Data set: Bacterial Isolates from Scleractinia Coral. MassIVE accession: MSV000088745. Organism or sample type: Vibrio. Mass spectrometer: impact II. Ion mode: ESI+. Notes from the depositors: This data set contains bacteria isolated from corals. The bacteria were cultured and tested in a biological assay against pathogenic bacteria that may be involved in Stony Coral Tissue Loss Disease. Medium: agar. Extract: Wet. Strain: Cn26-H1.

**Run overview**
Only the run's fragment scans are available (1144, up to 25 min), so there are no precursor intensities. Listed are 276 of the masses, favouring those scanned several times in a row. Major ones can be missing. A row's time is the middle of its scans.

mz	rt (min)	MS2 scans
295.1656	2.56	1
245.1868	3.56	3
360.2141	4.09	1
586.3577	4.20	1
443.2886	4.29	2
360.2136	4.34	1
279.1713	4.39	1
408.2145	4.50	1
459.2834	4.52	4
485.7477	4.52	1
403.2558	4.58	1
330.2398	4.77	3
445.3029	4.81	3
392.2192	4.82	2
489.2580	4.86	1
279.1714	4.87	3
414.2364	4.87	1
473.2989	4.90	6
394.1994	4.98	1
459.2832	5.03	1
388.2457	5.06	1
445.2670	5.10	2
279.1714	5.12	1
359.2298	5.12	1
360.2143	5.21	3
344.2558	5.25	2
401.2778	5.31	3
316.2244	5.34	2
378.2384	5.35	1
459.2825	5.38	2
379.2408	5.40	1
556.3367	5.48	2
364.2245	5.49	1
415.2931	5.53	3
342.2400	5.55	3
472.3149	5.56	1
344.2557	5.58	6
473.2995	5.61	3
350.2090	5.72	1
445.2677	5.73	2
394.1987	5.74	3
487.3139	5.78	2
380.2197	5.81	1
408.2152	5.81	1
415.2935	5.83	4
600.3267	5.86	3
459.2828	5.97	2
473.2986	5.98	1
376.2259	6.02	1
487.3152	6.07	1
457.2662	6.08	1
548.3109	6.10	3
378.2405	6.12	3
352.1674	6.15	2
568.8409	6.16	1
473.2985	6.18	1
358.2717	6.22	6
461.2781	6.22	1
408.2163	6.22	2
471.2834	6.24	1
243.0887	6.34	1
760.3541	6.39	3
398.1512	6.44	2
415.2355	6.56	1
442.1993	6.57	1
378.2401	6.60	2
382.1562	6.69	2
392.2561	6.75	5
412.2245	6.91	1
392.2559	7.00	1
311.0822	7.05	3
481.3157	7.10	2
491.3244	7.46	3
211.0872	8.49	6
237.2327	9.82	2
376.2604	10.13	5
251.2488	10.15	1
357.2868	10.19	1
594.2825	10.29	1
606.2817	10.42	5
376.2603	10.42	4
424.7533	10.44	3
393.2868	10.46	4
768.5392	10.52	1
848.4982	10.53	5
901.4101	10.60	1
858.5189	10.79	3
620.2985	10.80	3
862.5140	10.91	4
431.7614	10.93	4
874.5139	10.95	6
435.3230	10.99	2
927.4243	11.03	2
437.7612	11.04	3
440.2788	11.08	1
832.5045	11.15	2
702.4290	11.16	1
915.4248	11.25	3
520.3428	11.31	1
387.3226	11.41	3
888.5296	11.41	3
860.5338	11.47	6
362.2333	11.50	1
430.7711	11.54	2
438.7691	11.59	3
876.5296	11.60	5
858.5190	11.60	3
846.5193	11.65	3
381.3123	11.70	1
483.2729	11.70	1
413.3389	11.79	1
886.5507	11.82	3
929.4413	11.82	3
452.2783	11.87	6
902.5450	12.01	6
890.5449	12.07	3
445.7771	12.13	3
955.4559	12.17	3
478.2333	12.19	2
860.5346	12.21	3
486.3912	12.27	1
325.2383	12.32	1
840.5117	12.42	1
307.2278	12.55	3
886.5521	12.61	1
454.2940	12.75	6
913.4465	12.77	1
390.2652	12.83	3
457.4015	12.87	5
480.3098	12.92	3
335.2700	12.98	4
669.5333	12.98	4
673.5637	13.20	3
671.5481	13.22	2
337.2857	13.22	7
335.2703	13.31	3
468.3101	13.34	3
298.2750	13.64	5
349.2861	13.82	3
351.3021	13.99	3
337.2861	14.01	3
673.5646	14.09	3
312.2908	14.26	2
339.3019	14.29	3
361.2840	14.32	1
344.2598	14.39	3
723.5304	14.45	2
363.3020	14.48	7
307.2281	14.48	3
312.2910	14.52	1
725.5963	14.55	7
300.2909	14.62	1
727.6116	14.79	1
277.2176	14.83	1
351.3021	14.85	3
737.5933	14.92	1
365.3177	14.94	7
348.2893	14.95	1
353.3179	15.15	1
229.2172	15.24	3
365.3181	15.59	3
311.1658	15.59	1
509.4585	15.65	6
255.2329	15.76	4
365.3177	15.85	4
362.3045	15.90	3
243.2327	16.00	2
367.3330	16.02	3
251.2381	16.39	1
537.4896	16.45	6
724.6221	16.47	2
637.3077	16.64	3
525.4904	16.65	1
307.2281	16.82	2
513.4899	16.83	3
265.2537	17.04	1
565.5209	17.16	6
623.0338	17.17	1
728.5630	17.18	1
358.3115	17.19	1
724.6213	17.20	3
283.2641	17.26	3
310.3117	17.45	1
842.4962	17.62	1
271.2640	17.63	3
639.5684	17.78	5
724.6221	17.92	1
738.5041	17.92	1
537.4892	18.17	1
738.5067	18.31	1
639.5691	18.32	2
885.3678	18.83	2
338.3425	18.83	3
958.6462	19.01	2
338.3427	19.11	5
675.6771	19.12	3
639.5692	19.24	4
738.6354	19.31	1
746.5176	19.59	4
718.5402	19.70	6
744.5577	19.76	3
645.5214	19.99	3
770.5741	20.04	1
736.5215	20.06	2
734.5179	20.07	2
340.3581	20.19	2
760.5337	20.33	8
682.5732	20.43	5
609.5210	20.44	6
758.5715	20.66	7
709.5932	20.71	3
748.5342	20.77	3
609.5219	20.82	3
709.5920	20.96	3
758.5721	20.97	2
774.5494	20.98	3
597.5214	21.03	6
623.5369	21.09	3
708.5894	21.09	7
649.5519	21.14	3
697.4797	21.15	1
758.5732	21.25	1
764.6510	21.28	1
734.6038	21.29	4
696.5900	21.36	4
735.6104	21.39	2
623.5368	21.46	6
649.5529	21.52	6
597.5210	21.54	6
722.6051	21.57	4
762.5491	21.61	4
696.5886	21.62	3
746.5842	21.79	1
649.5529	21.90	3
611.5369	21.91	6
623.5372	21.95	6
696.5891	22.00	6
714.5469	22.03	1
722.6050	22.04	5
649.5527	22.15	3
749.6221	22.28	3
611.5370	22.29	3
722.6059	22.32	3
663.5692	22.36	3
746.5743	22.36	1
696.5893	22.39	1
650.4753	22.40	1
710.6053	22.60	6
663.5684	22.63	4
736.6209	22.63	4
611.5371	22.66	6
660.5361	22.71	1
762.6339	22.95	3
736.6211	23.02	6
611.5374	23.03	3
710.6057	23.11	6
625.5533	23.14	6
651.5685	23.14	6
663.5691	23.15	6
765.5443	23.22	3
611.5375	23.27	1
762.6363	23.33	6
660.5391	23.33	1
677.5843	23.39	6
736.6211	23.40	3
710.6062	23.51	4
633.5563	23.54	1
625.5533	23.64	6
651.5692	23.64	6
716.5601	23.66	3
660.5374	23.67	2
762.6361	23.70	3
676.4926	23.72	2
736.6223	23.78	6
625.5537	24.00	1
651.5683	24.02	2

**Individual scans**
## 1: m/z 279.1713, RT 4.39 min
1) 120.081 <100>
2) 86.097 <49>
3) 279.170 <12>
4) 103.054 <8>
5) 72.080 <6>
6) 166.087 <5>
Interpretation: Tentatively H-Phe-Leu-OH, CC(C)CC(NC(=O)C(N)Cc1ccccc1)C(=O)O or a related isomer (C15H22N2O3, [M+H]+). Class: Carboxylic acids and derivatives.
Annotated peaks: 279.170 C15H23N2O3+ precursor; 166.087 C9H12NO2+; 120.081 C8H10N+; 103.054 C8H7+; 86.097 C5H12N+; 72.080 C4H10N+

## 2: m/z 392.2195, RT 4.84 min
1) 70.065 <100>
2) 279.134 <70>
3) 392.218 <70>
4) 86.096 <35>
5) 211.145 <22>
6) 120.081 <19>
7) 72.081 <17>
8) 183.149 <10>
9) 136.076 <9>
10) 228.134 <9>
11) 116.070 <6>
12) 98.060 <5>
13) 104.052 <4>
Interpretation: Tentatively Ile-Pro-Tyr, CCC(C)C(N)C(=O)N1CCCC1C(=O)NC(Cc1ccc(O)cc1)C(=O)O or a related isomer (C20H29N3O5, [M+H]+). Class: Carboxylic acids and derivatives.
Annotated peaks: 392.218 C20H30N3O5+ precursor; 279.134 C14H19N2O4+; 228.134 C10H18N3O3+; 211.145 C11H19N2O2+; 183.149 C10H19N2O+; 136.076 C8H10NO+; 120.081 C8H10N+; 116.070 C5H10NO2+; 98.060 C5H8NO+; 86.096 C5H12N+; 72.081 C4H10N+; 70.065 C4H8N+
Structure candidates for C20H29N3O5 [M+H]+, most likely first: Ile-Pro-Tyr, CCC(C)C(N)C(=O)N1CCCC1C(=O)NC(Cc1ccc(O)cc1)C(=O)O (0.29); Leu-Pro-Tyr, CC(C)CC(N)C(=O)N1CCCC1C(=O)NC(Cc1ccc(O)cc1)C(=O)O (0.15); not listed (0.56)

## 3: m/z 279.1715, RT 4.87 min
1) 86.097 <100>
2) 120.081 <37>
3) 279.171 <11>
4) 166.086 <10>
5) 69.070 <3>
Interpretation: Tentatively H-Leu-Phe-OH, CC(C)CC(N)C(=O)NC(Cc1ccccc1)C(=O)O or a related isomer (C15H22N2O3, [M+H]+). Class: Carboxylic acids and derivatives.
Annotated peaks: 279.171 C15H23N2O3+ precursor; 166.086 C9H12NO2+; 120.081 C8H10N+; 86.097 C5H12N+

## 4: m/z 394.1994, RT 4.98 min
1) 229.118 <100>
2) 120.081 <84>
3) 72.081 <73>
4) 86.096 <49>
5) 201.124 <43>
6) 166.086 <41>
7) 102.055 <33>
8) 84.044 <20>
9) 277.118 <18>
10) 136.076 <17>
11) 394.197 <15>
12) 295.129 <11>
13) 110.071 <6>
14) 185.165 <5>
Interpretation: Tentatively Val-Glu-Phe, CC(C)C(N)C(=O)NC(CCC(=O)O)C(=O)NC(Cc1ccccc1)C(=O)O or a related isomer (C19H27N3O6, [M+H]+). Class: Carboxylic acids and derivatives.
Annotated peaks: 394.197 C19H28N3O6+ precursor; 295.129 C14H19N2O5+ (loss of C5H9NO); 277.118 C14H17N2O4+; 229.118 C10H17N2O4+; 201.124 C9H17N2O3+; 185.165 C10H21N2O+; 166.086 C9H12NO2+; 136.076 C8H10NO+; 120.081 C8H10N+; 110.071 C5H8N3+; 102.055 C4H8NO2+; 86.096 C5H12N+; 84.044 C4H6NO+; 72.081 C4H10N+

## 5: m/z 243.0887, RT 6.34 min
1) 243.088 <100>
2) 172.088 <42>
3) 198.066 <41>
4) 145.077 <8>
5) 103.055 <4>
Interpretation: Best structure, with high confidence: lumichrome, Cc1cc2nc3[nH]c(=O)[nH]c(=O)c3nc2cc1C (C12H10N4O2, [M+H]+). Class: Pteridines and derivatives.
Annotated peaks: 243.088 C12H11N4O2+ precursor; 198.066 C11H8N3O+ (loss of CH3NO); 172.088 C10H10N3+ (loss of C2HNO2); 145.077 C9H9N2+ (loss of C3H2N2O2); 103.055 C8H7+
Structure candidates for C12H10N4O2 [M+H]+, most likely first: lumichrome, Cc1cc2nc3[nH]c(=O)[nH]c(=O)c3nc2cc1C (0.94); not listed (0.06)

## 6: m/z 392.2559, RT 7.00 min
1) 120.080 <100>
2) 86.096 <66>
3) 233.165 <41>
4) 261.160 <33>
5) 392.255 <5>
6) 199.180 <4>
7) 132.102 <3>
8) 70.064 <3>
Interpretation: Tentatively Phe-Leu-Ile, CCC(C)C(NC(=O)C(CC(C)C)NC(=O)C(N)Cc1ccccc1)C(=O)O or a related isomer (C21H33N3O4, [M+H]+). Class: Polypeptides.
Annotated peaks: 392.255 C21H34N3O4+ precursor; 261.160 C15H21N2O2+; 233.165 C14H21N2O+; 120.080 C8H10N+; 86.096 C5H12N+

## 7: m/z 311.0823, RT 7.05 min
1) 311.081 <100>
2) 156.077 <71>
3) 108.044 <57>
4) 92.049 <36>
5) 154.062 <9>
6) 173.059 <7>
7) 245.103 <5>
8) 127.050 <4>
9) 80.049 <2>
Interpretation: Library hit: Sulfadimethoxine; C12H14N4O4S; [M+H]+; COc1cc(NS(=O)(=O)c2ccc(N)cc2)nc(OC)n1. (Benzene and substituted derivatives).
Annotated peaks: 311.081 C12H15N4O4S+ precursor; 245.103 C12H13N4O2+ (loss of H2O2S); 156.077 C6H10N3O2+ (*Nc1cc(OC)nc(OC)n1); 154.062 C6H8N3O2+ (*Nc1cc(OC)nc(OC)n1); 127.050 C5H7N2O2+; 108.044 C6H6NO+; 92.049 C6H6N+ (*c1ccc(N)cc1); 80.049 C5H6N+

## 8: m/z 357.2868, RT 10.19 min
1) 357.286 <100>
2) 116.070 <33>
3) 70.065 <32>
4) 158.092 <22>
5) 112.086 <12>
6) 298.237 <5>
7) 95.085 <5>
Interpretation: C18H36N4O3, [M+H]+: Arg-C12:0 or an isomer (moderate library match). CCCCCCCCCCCC(=O)NC(CCCN=C(N)N)C(=O)O Chain isomers are possible. Class: Organic acids and derivatives > Carboxylic acids and derivatives.
Annotated peaks: 357.286 C18H37N4O3+ precursor; 298.237 C17H32NO3+ (loss of CH5N3); 158.092 C6H12N3O2+; 116.070 C5H10NO2+; 112.086 C5H10N3+; 95.085 C7H11+; 70.065 C4H8N+

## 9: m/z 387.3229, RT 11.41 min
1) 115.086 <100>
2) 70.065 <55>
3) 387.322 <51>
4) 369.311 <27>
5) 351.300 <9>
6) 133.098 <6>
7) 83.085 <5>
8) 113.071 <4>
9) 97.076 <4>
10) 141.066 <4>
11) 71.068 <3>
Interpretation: C21H42N2O4, [M+H]+: 3-hydroxyhexadecanoyl ornithine or an isomer (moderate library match). CCCCCCCCCCCCCC(O)CC(=O)NC(CCCN)C(=O)O Chain, branch and double-bond positions are not determined.
Annotated peaks: 387.322 C21H43N2O4+ precursor; 369.311 C21H41N2O3+ (loss of H2O); 351.300 C21H39N2O2+ (loss of 2 H2O); 133.098 C5H13N2O2+; 115.086 C5H11N2O+; 113.071 C5H9N2O+; 83.085 C6H11+; 70.065 C4H8N+

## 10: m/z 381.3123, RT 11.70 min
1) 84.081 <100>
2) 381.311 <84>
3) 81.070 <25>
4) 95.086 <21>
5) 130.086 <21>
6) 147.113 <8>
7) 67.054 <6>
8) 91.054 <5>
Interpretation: Tentative: FA 16:2 amide of lysine (C22H40N2O3, [M+H]+). Compound class: N-acyl amide.
Annotated peaks: 381.311 C22H41N2O3+ precursor; 147.113 C6H15N2O2+; 130.086 C6H12NO2+; 95.086 C7H11+; 84.081 C5H10N+; 81.070 C6H9+; 67.054 C5H7+

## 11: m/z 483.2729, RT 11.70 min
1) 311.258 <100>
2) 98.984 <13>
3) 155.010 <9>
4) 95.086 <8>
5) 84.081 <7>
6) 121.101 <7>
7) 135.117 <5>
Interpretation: A weak lead: LPG 16:1, C22H43O9P, [M+H]+.
Annotated peaks: 311.258 C19H35O3+; 155.010 C3H8O5P+; 135.117 C10H15+; 121.101 C9H13+; 98.984 H4O4P+; 95.086 C7H11+

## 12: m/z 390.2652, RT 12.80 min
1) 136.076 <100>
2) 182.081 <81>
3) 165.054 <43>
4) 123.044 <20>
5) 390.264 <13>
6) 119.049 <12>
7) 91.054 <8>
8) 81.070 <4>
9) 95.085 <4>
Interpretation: A weak lead: FA 14:1 amide of tyrosine, C23H35NO4, [M+H]+.
Annotated peaks: 390.264 C23H36NO4+ precursor; 182.081 C9H12NO3+; 165.054 C9H9O3+; 136.076 C8H10NO+; 123.044 C7H7O2+; 119.049 C8H7O+; 91.054 C7H7+

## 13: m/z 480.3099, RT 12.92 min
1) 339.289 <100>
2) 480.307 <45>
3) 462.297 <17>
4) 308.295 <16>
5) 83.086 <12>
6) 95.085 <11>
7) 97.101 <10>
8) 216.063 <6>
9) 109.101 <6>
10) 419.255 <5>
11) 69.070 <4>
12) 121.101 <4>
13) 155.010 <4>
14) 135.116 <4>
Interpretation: lysophosphatidylethanolamine; LPE 18:1; C23H46NO7P; [M+H]+.
Annotated peaks: 480.307 C23H47NO7P+ precursor; 462.297 C23H45NO6P+ (loss of H2O); 419.255 C21H40O6P+ (loss of C2H7NO); 339.289 C21H39O3+; 308.295 C20H38NO+; 216.063 C5H15NO6P+; 155.010 C3H8O5P+; 121.101 C9H13+; 109.101 C8H13+; 97.101 C7H13+; 95.085 C7H11+; 83.086 C6H11+; 69.070 C5H9+

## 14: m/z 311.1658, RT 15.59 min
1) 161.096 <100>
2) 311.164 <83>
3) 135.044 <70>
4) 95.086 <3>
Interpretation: Best structure, with high confidence: Avobenzone, COc1ccc(C(=O)CC(=O)c2ccc(C(C)(C)C)cc2)cc1 (C20H22O3, [M+H]+). Class: Linear 1,3-diarylpropanoids.
Annotated peaks: 311.164 C20H23O3+ precursor; 161.096 C11H13O+ (*C(=O)c1ccc(C(C)(C)C)cc1); 135.044 C8H7O2+ methylenedioxybenzyl or methoxybenzoyl
Structure candidates for C20H22O3 [M+H]+, most likely first: Avobenzone, COc1ccc(C(=O)CC(=O)c2ccc(C(C)(C)C)cc2)cc1 (0.96); not listed (0.04)

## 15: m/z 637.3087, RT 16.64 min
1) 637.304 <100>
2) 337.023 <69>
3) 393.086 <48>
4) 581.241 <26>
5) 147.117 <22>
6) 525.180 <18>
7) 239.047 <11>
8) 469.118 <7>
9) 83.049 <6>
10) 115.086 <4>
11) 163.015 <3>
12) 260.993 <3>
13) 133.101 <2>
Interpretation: [M+H]+ of C33H50O8P2; best candidate, uncertain: CC(C)(C)c1ccc(OP2(=O)OCC3(CO2)COP(=O)(Oc2ccc(C(C)(C)C)cc2C(C)(C)C)OC3)c(C(C)(C)C)c1.
Annotated peaks: 637.304 C33H51O8P2+ precursor; 581.241 C29H43O8P2+ (loss of C4H8); 525.180 C25H35O8P2+; 469.118 C21H27O8P2+; 393.086 C15H23O8P2+; 337.023 C11H15O8P2+; 260.993 C5H11O8P2+; 239.047 C11H12O4P+; 163.015 C5H8O4P+; 147.117 C11H15+; 83.049 C5H7O+
Structure candidates for C33H50O8P2 [M+H]+, most likely first: CC(C)(C)c1ccc(OP2(=O)OCC3(CO2)COP(=O)(Oc2ccc(C(C)(C)C)cc2C(C)(C)C)OC3)c(C(C)(C)C)c1 (0.64); not listed (0.36)

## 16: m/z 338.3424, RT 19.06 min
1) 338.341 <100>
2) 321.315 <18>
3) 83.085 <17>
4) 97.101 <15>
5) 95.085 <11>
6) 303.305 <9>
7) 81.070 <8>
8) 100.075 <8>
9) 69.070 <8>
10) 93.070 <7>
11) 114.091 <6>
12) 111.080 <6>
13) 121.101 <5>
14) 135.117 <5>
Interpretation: Level 3: C22H43NO | [M+H]+ | FA 22:1 amide or isomer. Class: fatty acid amide.
Annotated peaks: 338.341 C22H44NO+ precursor; 321.315 C22H41O+ (loss of NH3); 303.305 C22H39+ (loss of H2O + NH3); 135.117 C10H15+; 121.101 C9H13+; 114.091 C6H12NO+; 111.080 C7H11O+; 100.075 C5H10NO+; 97.101 C7H13+; 95.085 C7H11+; 93.070 C7H9+; 83.085 C6H11+; 81.070 C6H9+; 69.070 C5H9+

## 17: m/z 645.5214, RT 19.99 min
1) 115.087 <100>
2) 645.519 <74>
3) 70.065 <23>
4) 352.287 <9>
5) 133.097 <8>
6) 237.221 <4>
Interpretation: Tentatively CCC=CCC=CCC=CCC=CCCCCC(=O)OC(CCCCCCCC)CCCCCCC(=O)NC(CCCN)C(=O)O or a related isomer (C39H68N2O5, [M+H]+). Class: Carboxylic acids and derivatives.
Annotated peaks: 645.519 C39H69N2O5+ precursor; 237.221 C16H29O+; 133.097 C5H13N2O2+; 115.087 C5H11N2O+; 70.065 C4H8N+
Structure candidates for C39H68N2O5 [M+H]+, most likely first: CCC=CCC=CCC=CCC=CCCCCC(=O)OC(CCCCCCCC)CCCCCCC(=O)NC(CCCN)C(=O)O (0.34); CCC=CCC=CCC=CCC=CCCCCCCC(=O)OC(CCCCCC)CCCCCCC(=O)NC(CCCN)C(=O)O (0.04); CCC=CCC=CCC=CCC=CCCC(=O)OC(CCCCCCCCC)CCCCCCCC(=O)NC(CCCN)C(=O)O (0.04); not listed (0.58)

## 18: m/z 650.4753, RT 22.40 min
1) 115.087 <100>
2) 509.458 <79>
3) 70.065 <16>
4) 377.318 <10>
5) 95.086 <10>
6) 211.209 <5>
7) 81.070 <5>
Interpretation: [M+H]+ of PE 29:0, C34H68NO8P (rule-based lipid annotation).
Annotated peaks: 509.458 C32H61O4+; 377.318 C21H46O3P+; 95.086 C7H11+; 81.070 C6H9+; 70.065 C4H8N+

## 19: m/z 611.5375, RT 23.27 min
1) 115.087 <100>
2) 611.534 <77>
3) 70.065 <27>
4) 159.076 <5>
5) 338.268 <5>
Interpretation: Tentatively 5-amino-2-(9-dodecanoyloxynonadecanoylamino)pentanoic acid, CCCCCCCCCCCC(=O)OC(CCCCCCCCCC)CCCCCCCC(=O)NC(CCCN)C(=O)O or a related isomer (C36H70N2O5, [M+H]+). Class: Carboxylic acids and derivatives.
Annotated peaks: 611.534 C36H71N2O5+ precursor; 338.268 C20H36NO3+; 159.076 C6H11N2O3+; 115.087 C5H11N2O+; 70.065 C4H8N+

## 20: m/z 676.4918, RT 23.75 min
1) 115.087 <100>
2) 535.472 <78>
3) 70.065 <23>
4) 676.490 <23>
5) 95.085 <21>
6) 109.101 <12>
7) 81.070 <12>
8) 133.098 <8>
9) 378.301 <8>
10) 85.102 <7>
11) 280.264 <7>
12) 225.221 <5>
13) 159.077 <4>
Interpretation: phosphatidylethanolamine; PE 31:1; C36H70NO8P; [M+H]+.
Annotated peaks: 676.490 C36H71NO8P+ precursor; 535.472 C34H63O4+; 378.301 C23H40NO3+; 280.264 C18H34NO+; 225.221 C15H29O+; 109.101 C8H13+; 95.085 C7H11+; 85.102 C6H13+; 81.070 C6H9+; 70.065 C4H8N+

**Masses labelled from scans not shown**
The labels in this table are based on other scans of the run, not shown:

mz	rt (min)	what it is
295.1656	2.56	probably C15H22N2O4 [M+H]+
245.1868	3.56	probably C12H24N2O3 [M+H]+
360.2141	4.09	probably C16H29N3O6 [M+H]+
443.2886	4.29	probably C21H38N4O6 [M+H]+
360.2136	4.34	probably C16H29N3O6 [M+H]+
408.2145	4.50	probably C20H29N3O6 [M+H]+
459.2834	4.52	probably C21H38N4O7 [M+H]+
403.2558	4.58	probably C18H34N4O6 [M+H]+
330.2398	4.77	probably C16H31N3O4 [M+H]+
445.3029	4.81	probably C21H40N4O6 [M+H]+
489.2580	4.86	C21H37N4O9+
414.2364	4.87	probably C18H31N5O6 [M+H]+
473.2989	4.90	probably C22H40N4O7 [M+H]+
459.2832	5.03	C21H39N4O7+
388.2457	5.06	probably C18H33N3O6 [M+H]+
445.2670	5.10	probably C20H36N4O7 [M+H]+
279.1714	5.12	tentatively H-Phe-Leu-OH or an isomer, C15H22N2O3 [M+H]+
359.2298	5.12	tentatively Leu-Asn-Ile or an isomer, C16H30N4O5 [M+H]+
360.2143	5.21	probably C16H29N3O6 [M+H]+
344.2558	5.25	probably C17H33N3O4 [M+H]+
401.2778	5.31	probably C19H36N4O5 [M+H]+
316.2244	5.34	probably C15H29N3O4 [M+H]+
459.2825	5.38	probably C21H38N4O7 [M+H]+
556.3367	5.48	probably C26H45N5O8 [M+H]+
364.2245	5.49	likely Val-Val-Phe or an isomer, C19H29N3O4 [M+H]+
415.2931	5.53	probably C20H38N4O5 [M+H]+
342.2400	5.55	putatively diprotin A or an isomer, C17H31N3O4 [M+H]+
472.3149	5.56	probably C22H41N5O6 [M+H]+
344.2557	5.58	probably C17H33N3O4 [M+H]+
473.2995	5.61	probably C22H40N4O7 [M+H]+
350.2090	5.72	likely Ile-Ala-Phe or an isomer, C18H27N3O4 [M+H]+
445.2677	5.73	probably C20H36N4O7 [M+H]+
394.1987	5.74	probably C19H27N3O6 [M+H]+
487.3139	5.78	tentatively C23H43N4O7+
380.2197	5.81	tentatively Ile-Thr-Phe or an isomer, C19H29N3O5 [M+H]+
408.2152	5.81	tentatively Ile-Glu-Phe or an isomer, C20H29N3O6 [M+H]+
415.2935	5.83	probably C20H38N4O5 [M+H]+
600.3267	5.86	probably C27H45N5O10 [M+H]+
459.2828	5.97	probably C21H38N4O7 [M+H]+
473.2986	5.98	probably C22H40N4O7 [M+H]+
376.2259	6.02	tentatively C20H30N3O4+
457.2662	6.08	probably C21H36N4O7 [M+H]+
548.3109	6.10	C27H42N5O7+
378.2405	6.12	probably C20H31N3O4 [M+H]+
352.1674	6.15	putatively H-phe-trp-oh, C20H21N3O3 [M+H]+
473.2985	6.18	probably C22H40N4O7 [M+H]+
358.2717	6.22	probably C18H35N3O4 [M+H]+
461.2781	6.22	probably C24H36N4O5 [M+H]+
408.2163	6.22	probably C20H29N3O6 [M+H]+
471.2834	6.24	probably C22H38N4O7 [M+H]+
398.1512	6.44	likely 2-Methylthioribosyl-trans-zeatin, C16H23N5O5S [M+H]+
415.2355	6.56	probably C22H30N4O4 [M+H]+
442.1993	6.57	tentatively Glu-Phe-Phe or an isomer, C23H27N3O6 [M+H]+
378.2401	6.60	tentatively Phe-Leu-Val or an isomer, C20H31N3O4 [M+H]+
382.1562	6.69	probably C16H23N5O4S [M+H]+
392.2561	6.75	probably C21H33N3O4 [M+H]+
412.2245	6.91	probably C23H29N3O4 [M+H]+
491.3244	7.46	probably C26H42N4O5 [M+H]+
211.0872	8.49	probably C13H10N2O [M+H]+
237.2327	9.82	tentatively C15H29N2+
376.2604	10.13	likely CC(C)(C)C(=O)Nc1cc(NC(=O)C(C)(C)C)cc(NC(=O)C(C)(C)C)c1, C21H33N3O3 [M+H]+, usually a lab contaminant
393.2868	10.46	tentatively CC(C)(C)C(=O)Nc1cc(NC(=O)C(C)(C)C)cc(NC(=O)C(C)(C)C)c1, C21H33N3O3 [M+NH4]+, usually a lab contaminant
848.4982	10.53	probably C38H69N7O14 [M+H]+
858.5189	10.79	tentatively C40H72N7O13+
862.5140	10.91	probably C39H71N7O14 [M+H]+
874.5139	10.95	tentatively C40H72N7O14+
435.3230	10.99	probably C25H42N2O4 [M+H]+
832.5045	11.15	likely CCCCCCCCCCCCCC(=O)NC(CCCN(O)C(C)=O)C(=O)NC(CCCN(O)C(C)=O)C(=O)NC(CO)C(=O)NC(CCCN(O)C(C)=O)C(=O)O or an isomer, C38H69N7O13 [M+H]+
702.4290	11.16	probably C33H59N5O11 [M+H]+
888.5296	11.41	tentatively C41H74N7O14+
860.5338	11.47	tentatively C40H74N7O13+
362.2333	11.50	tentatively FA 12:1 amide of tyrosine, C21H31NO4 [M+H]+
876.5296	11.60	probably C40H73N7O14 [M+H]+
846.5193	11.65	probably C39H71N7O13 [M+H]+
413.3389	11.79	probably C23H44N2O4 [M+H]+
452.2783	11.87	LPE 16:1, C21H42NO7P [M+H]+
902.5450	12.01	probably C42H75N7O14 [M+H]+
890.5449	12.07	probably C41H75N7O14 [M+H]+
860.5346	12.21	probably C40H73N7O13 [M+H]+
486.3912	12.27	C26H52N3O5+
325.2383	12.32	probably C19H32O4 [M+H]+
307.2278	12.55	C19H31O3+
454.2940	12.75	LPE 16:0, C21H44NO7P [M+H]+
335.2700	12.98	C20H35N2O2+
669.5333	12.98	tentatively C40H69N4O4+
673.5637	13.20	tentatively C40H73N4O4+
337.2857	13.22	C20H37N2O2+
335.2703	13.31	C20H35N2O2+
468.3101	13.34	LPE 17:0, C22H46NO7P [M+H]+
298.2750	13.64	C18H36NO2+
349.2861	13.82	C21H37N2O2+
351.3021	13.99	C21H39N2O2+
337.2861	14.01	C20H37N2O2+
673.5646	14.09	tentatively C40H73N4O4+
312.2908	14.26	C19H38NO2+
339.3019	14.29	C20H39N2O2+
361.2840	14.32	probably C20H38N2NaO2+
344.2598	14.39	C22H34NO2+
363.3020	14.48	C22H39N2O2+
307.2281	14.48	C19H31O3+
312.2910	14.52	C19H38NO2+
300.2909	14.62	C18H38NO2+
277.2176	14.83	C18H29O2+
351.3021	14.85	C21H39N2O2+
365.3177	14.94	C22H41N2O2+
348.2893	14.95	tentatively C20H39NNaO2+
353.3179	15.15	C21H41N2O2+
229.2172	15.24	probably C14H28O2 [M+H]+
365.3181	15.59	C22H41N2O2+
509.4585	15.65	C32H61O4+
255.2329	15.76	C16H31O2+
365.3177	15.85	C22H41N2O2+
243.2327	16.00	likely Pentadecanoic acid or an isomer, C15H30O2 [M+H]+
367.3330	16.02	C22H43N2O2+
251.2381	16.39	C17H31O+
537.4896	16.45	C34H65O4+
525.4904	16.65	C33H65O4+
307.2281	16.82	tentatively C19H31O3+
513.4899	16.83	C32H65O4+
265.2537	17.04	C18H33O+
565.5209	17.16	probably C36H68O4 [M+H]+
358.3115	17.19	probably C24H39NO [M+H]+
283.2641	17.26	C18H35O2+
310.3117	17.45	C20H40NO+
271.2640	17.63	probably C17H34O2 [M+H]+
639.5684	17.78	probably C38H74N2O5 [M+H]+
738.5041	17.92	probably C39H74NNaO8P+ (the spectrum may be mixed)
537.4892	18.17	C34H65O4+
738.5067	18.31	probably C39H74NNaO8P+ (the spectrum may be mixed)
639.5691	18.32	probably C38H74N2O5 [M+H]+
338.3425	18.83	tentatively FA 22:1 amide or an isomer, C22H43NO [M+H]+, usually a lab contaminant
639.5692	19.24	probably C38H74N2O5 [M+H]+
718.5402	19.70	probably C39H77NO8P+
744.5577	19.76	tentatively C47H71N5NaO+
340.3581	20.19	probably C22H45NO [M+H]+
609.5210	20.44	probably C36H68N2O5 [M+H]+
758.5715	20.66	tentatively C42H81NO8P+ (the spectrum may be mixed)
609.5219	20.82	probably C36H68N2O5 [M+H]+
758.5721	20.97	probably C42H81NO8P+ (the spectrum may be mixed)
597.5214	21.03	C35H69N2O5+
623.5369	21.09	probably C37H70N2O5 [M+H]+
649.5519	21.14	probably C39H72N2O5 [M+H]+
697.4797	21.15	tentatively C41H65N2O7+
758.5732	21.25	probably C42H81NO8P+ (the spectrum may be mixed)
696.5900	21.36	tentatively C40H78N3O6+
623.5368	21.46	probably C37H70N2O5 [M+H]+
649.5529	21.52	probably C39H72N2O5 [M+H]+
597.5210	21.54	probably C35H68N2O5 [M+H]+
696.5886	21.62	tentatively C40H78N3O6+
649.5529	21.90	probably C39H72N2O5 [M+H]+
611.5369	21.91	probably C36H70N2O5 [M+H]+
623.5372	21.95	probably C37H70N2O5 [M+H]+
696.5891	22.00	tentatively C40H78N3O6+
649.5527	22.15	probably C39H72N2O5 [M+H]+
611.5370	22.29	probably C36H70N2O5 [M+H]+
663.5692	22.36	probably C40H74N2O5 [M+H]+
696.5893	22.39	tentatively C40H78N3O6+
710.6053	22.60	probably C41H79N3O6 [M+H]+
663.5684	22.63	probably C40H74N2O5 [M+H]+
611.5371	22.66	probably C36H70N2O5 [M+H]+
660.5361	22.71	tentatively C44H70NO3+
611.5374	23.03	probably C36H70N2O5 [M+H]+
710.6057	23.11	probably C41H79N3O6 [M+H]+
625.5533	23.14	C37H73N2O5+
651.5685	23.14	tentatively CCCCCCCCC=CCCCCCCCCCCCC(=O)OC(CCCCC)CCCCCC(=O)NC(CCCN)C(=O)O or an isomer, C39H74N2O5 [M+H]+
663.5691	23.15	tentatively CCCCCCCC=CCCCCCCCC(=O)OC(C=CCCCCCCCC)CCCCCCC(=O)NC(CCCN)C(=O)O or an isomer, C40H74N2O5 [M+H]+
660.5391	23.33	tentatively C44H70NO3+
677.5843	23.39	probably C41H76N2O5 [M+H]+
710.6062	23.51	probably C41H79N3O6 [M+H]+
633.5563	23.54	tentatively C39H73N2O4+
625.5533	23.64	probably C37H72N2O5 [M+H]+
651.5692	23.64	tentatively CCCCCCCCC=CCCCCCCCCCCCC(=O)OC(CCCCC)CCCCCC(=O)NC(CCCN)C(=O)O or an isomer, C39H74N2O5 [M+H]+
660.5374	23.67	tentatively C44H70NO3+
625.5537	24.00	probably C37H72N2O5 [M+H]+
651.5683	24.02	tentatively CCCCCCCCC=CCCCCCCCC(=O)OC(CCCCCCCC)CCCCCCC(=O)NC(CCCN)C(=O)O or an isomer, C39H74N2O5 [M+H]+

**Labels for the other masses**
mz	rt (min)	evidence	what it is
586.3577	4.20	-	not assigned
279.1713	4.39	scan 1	tentatively H-Phe-Leu-OH or an isomer, C15H22N2O3 [M+H]+
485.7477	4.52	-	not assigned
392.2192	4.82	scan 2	tentatively Ile-Pro-Tyr or an isomer, C20H29N3O5 [M+H]+
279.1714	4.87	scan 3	tentatively H-Leu-Phe-OH or an isomer, C15H22N2O3 [M+H]+
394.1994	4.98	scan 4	tentatively Val-Glu-Phe or an isomer, C19H27N3O6 [M+H]+
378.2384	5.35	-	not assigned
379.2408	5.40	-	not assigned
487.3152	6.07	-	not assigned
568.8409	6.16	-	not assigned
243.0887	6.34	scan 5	lumichrome, C12H10N4O2 [M+H]+
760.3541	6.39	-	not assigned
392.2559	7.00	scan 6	tentatively Phe-Leu-Ile or an isomer, C21H33N3O4 [M+H]+
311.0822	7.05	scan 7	putatively Sulfadimethoxine, C12H14N4O4S [M+H]+, often an added standard
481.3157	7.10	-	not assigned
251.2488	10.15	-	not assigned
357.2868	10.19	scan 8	tentatively Arg-C12:0 or an isomer, C18H36N4O3 [M+H]+
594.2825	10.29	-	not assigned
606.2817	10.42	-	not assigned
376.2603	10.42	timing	probably [M+H]+ of the molecule that gives 393.2868 (C21H33N3O3), usually a lab contaminant
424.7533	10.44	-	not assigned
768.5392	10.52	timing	probably [2M+NH4]+ of the molecule that gives 393.2868 (C21H33N3O3), usually a lab contaminant
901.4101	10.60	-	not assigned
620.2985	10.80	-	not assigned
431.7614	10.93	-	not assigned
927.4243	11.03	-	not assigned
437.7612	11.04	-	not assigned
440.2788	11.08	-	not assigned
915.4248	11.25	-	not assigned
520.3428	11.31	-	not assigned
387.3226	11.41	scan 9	tentatively 3-hydroxyhexadecanoyl ornithine or an isomer, C21H42N2O4 [M+H]+
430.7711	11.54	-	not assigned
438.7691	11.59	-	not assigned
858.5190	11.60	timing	probably [M+H-H2O]+ of the molecule that gives 876.5296 (C40H73N7O14)
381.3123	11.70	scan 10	tentatively FA 16:2 amide of lysine or an isomer, C22H40N2O3 [M+H]+
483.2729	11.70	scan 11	tentatively LPG 16:1, C22H43O9P [M+H]+
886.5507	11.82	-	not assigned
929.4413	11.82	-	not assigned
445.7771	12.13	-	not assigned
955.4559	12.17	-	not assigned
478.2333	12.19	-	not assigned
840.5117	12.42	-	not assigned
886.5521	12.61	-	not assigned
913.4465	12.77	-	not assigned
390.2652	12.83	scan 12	tentatively FA 14:1 amide of tyrosine, C23H35NO4 [M+H]+
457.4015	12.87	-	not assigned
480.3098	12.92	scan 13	LPE 18:1, C23H46NO7P [M+H]+
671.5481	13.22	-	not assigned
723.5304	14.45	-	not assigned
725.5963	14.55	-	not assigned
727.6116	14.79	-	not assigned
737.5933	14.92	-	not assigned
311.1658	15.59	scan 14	Avobenzone, C20H22O3 [M+H]+
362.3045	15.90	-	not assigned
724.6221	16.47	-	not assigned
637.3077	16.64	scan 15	tentatively CC(C)(C)c1ccc(OP2(=O)OCC3(CO2)COP(=O)(Oc2ccc(C(C)(C)C)cc2C(C)(C)C)OC3)c(C(C)(C)C)c1, C33H50O8P2 [M+H]+, usually a lab contaminant
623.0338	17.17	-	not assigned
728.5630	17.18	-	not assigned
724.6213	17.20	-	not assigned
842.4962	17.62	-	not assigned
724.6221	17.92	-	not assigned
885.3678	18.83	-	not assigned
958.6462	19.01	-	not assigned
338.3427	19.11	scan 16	tentatively FA 22:1 amide or an isomer, C22H43NO [M+H]+, usually a lab contaminant
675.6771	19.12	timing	probably [2M+H]+ of the molecule that gives 338.3427 (tentatively FA 22:1 amide or an isomer), usually a lab contaminant
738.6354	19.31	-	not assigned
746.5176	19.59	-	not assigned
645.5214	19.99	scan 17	tentatively CCC=CCC=CCC=CCC=CCCCCC(=O)OC(CCCCCCCC)CCCCCCC(=O)NC(CCCN)C(=O)O or an isomer, C39H68N2O5 [M+H]+
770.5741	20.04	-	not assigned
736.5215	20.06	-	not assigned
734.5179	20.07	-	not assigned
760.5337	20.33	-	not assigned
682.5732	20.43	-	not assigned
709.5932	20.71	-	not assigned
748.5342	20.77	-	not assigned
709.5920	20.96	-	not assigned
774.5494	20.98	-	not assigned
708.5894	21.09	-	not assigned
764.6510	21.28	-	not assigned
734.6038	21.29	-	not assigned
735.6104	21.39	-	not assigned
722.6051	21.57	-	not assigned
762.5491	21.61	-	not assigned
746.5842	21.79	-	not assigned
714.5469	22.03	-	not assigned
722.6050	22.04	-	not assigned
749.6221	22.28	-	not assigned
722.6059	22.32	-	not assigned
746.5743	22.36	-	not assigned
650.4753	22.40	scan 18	PE 29:0, C34H68NO8P [M+H]+
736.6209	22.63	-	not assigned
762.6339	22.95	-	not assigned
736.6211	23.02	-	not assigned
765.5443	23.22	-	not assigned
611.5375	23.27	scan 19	tentatively 5-amino-2-(9-dodecanoyloxynonadecanoylamino)pentanoic acid or an isomer, C36H70N2O5 [M+H]+
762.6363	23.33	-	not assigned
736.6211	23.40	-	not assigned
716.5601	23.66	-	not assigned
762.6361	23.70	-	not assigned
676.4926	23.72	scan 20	PE 31:1, C36H70NO8P [M+H]+
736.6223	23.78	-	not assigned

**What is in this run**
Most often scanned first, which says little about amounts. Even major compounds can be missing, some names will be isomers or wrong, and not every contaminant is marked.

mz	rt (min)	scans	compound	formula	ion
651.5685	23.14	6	tentatively CCCCCCCCC=CCCCCCCCCCCCC(=O)OC(CCCCC)CCCCCC(=O)NC(CCCN)C(=O)O or an isomer	C39H74N2O5	[M+H]+
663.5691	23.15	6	tentatively CCCCCCCC=CCCCCCCCC(=O)OC(C=CCCCCCCCC)CCCCCCC(=O)NC(CCCN)C(=O)O or an isomer	C40H74N2O5	[M+H]+
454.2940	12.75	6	LPE 16:0	C21H44NO7P	[M+H]+
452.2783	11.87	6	LPE 16:1	C21H42NO7P	[M+H]+
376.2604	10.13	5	likely CC(C)(C)C(=O)Nc1cc(NC(=O)C(C)(C)C)cc(NC(=O)C(C)(C)C)c1, usually a lab contaminant	C21H33N3O3	[M+H]+
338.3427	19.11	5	tentatively FA 22:1 amide or an isomer, usually a lab contaminant	C22H43NO	[M+H]+
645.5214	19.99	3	tentatively CCC=CCC=CCC=CCC=CCCCCC(=O)OC(CCCCCCCC)CCCCCCC(=O)NC(CCCN)C(=O)O or an isomer	C39H68N2O5	[M+H]+
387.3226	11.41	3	tentatively 3-hydroxyhexadecanoyl ornithine or an isomer	C21H42N2O4	[M+H]+
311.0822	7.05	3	putatively Sulfadimethoxine, often an added standard	C12H14N4O4S	[M+H]+
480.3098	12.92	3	LPE 18:1	C23H46NO7P	[M+H]+
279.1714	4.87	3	tentatively H-Leu-Phe-OH or an isomer	C15H22N2O3	[M+H]+
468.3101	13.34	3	LPE 17:0	C22H46NO7P	[M+H]+
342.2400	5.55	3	putatively diprotin A or an isomer	C17H31N3O4	[M+H]+
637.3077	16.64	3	tentatively CC(C)(C)c1ccc(OP2(=O)OCC3(CO2)COP(=O)(Oc2ccc(C(C)(C)C)cc2C(C)(C)C)OC3)c(C(C)(C)C)c1, usually a lab contaminant	C33H50O8P2	[M+H]+
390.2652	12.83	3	tentatively FA 14:1 amide of tyrosine	C23H35NO4	[M+H]+
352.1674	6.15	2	putatively H-phe-trp-oh	C20H21N3O3	[M+H]+
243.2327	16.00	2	likely Pentadecanoic acid or an isomer	C15H30O2	[M+H]+
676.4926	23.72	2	PE 31:1	C36H70NO8P	[M+H]+
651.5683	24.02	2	tentatively CCCCCCCCC=CCCCCCCCC(=O)OC(CCCCCCCC)CCCCCCC(=O)NC(CCCN)C(=O)O or an isomer	C39H74N2O5	[M+H]+
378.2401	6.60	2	tentatively Phe-Leu-Val or an isomer	C20H31N3O4	[M+H]+
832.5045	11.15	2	likely CCCCCCCCCCCCCC(=O)NC(CCCN(O)C(C)=O)C(=O)NC(CCCN(O)C(C)=O)C(=O)NC(CO)C(=O)NC(CCCN(O)C(C)=O)C(=O)O or an isomer	C38H69N7O13	[M+H]+
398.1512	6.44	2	likely 2-Methylthioribosyl-trans-zeatin	C16H23N5O5S	[M+H]+
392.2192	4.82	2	tentatively Ile-Pro-Tyr or an isomer	C20H29N3O5	[M+H]+
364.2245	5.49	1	likely Val-Val-Phe or an isomer	C19H29N3O4	[M+H]+
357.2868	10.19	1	tentatively Arg-C12:0 or an isomer	C18H36N4O3	[M+H]+
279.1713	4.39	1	tentatively H-Phe-Leu-OH or an isomer	C15H22N2O3	[M+H]+
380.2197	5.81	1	tentatively Ile-Thr-Phe or an isomer	C19H29N3O5	[M+H]+
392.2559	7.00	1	tentatively Phe-Leu-Ile or an isomer	C21H33N3O4	[M+H]+
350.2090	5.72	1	likely Ile-Ala-Phe or an isomer	C18H27N3O4	[M+H]+
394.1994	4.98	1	tentatively Val-Glu-Phe or an isomer	C19H27N3O6	[M+H]+
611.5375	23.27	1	tentatively 5-amino-2-(9-dodecanoyloxynonadecanoylamino)pentanoic acid or an isomer	C36H70N2O5	[M+H]+
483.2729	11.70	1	tentatively LPG 16:1	C22H43O9P	[M+H]+
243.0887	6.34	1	lumichrome	C12H10N4O2	[M+H]+
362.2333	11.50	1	tentatively FA 12:1 amide of tyrosine	C21H31NO4	[M+H]+
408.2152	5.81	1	tentatively Ile-Glu-Phe or an isomer	C20H29N3O6	[M+H]+
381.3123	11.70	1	tentatively FA 16:2 amide of lysine or an isomer	C22H40N2O3	[M+H]+
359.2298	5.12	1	tentatively Leu-Asn-Ile or an isomer	C16H30N4O5	[M+H]+
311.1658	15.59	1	Avobenzone	C20H22O3	[M+H]+
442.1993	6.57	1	tentatively Glu-Phe-Phe or an isomer	C23H27N3O6	[M+H]+
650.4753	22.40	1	PE 29:0	C34H68NO8P	[M+H]+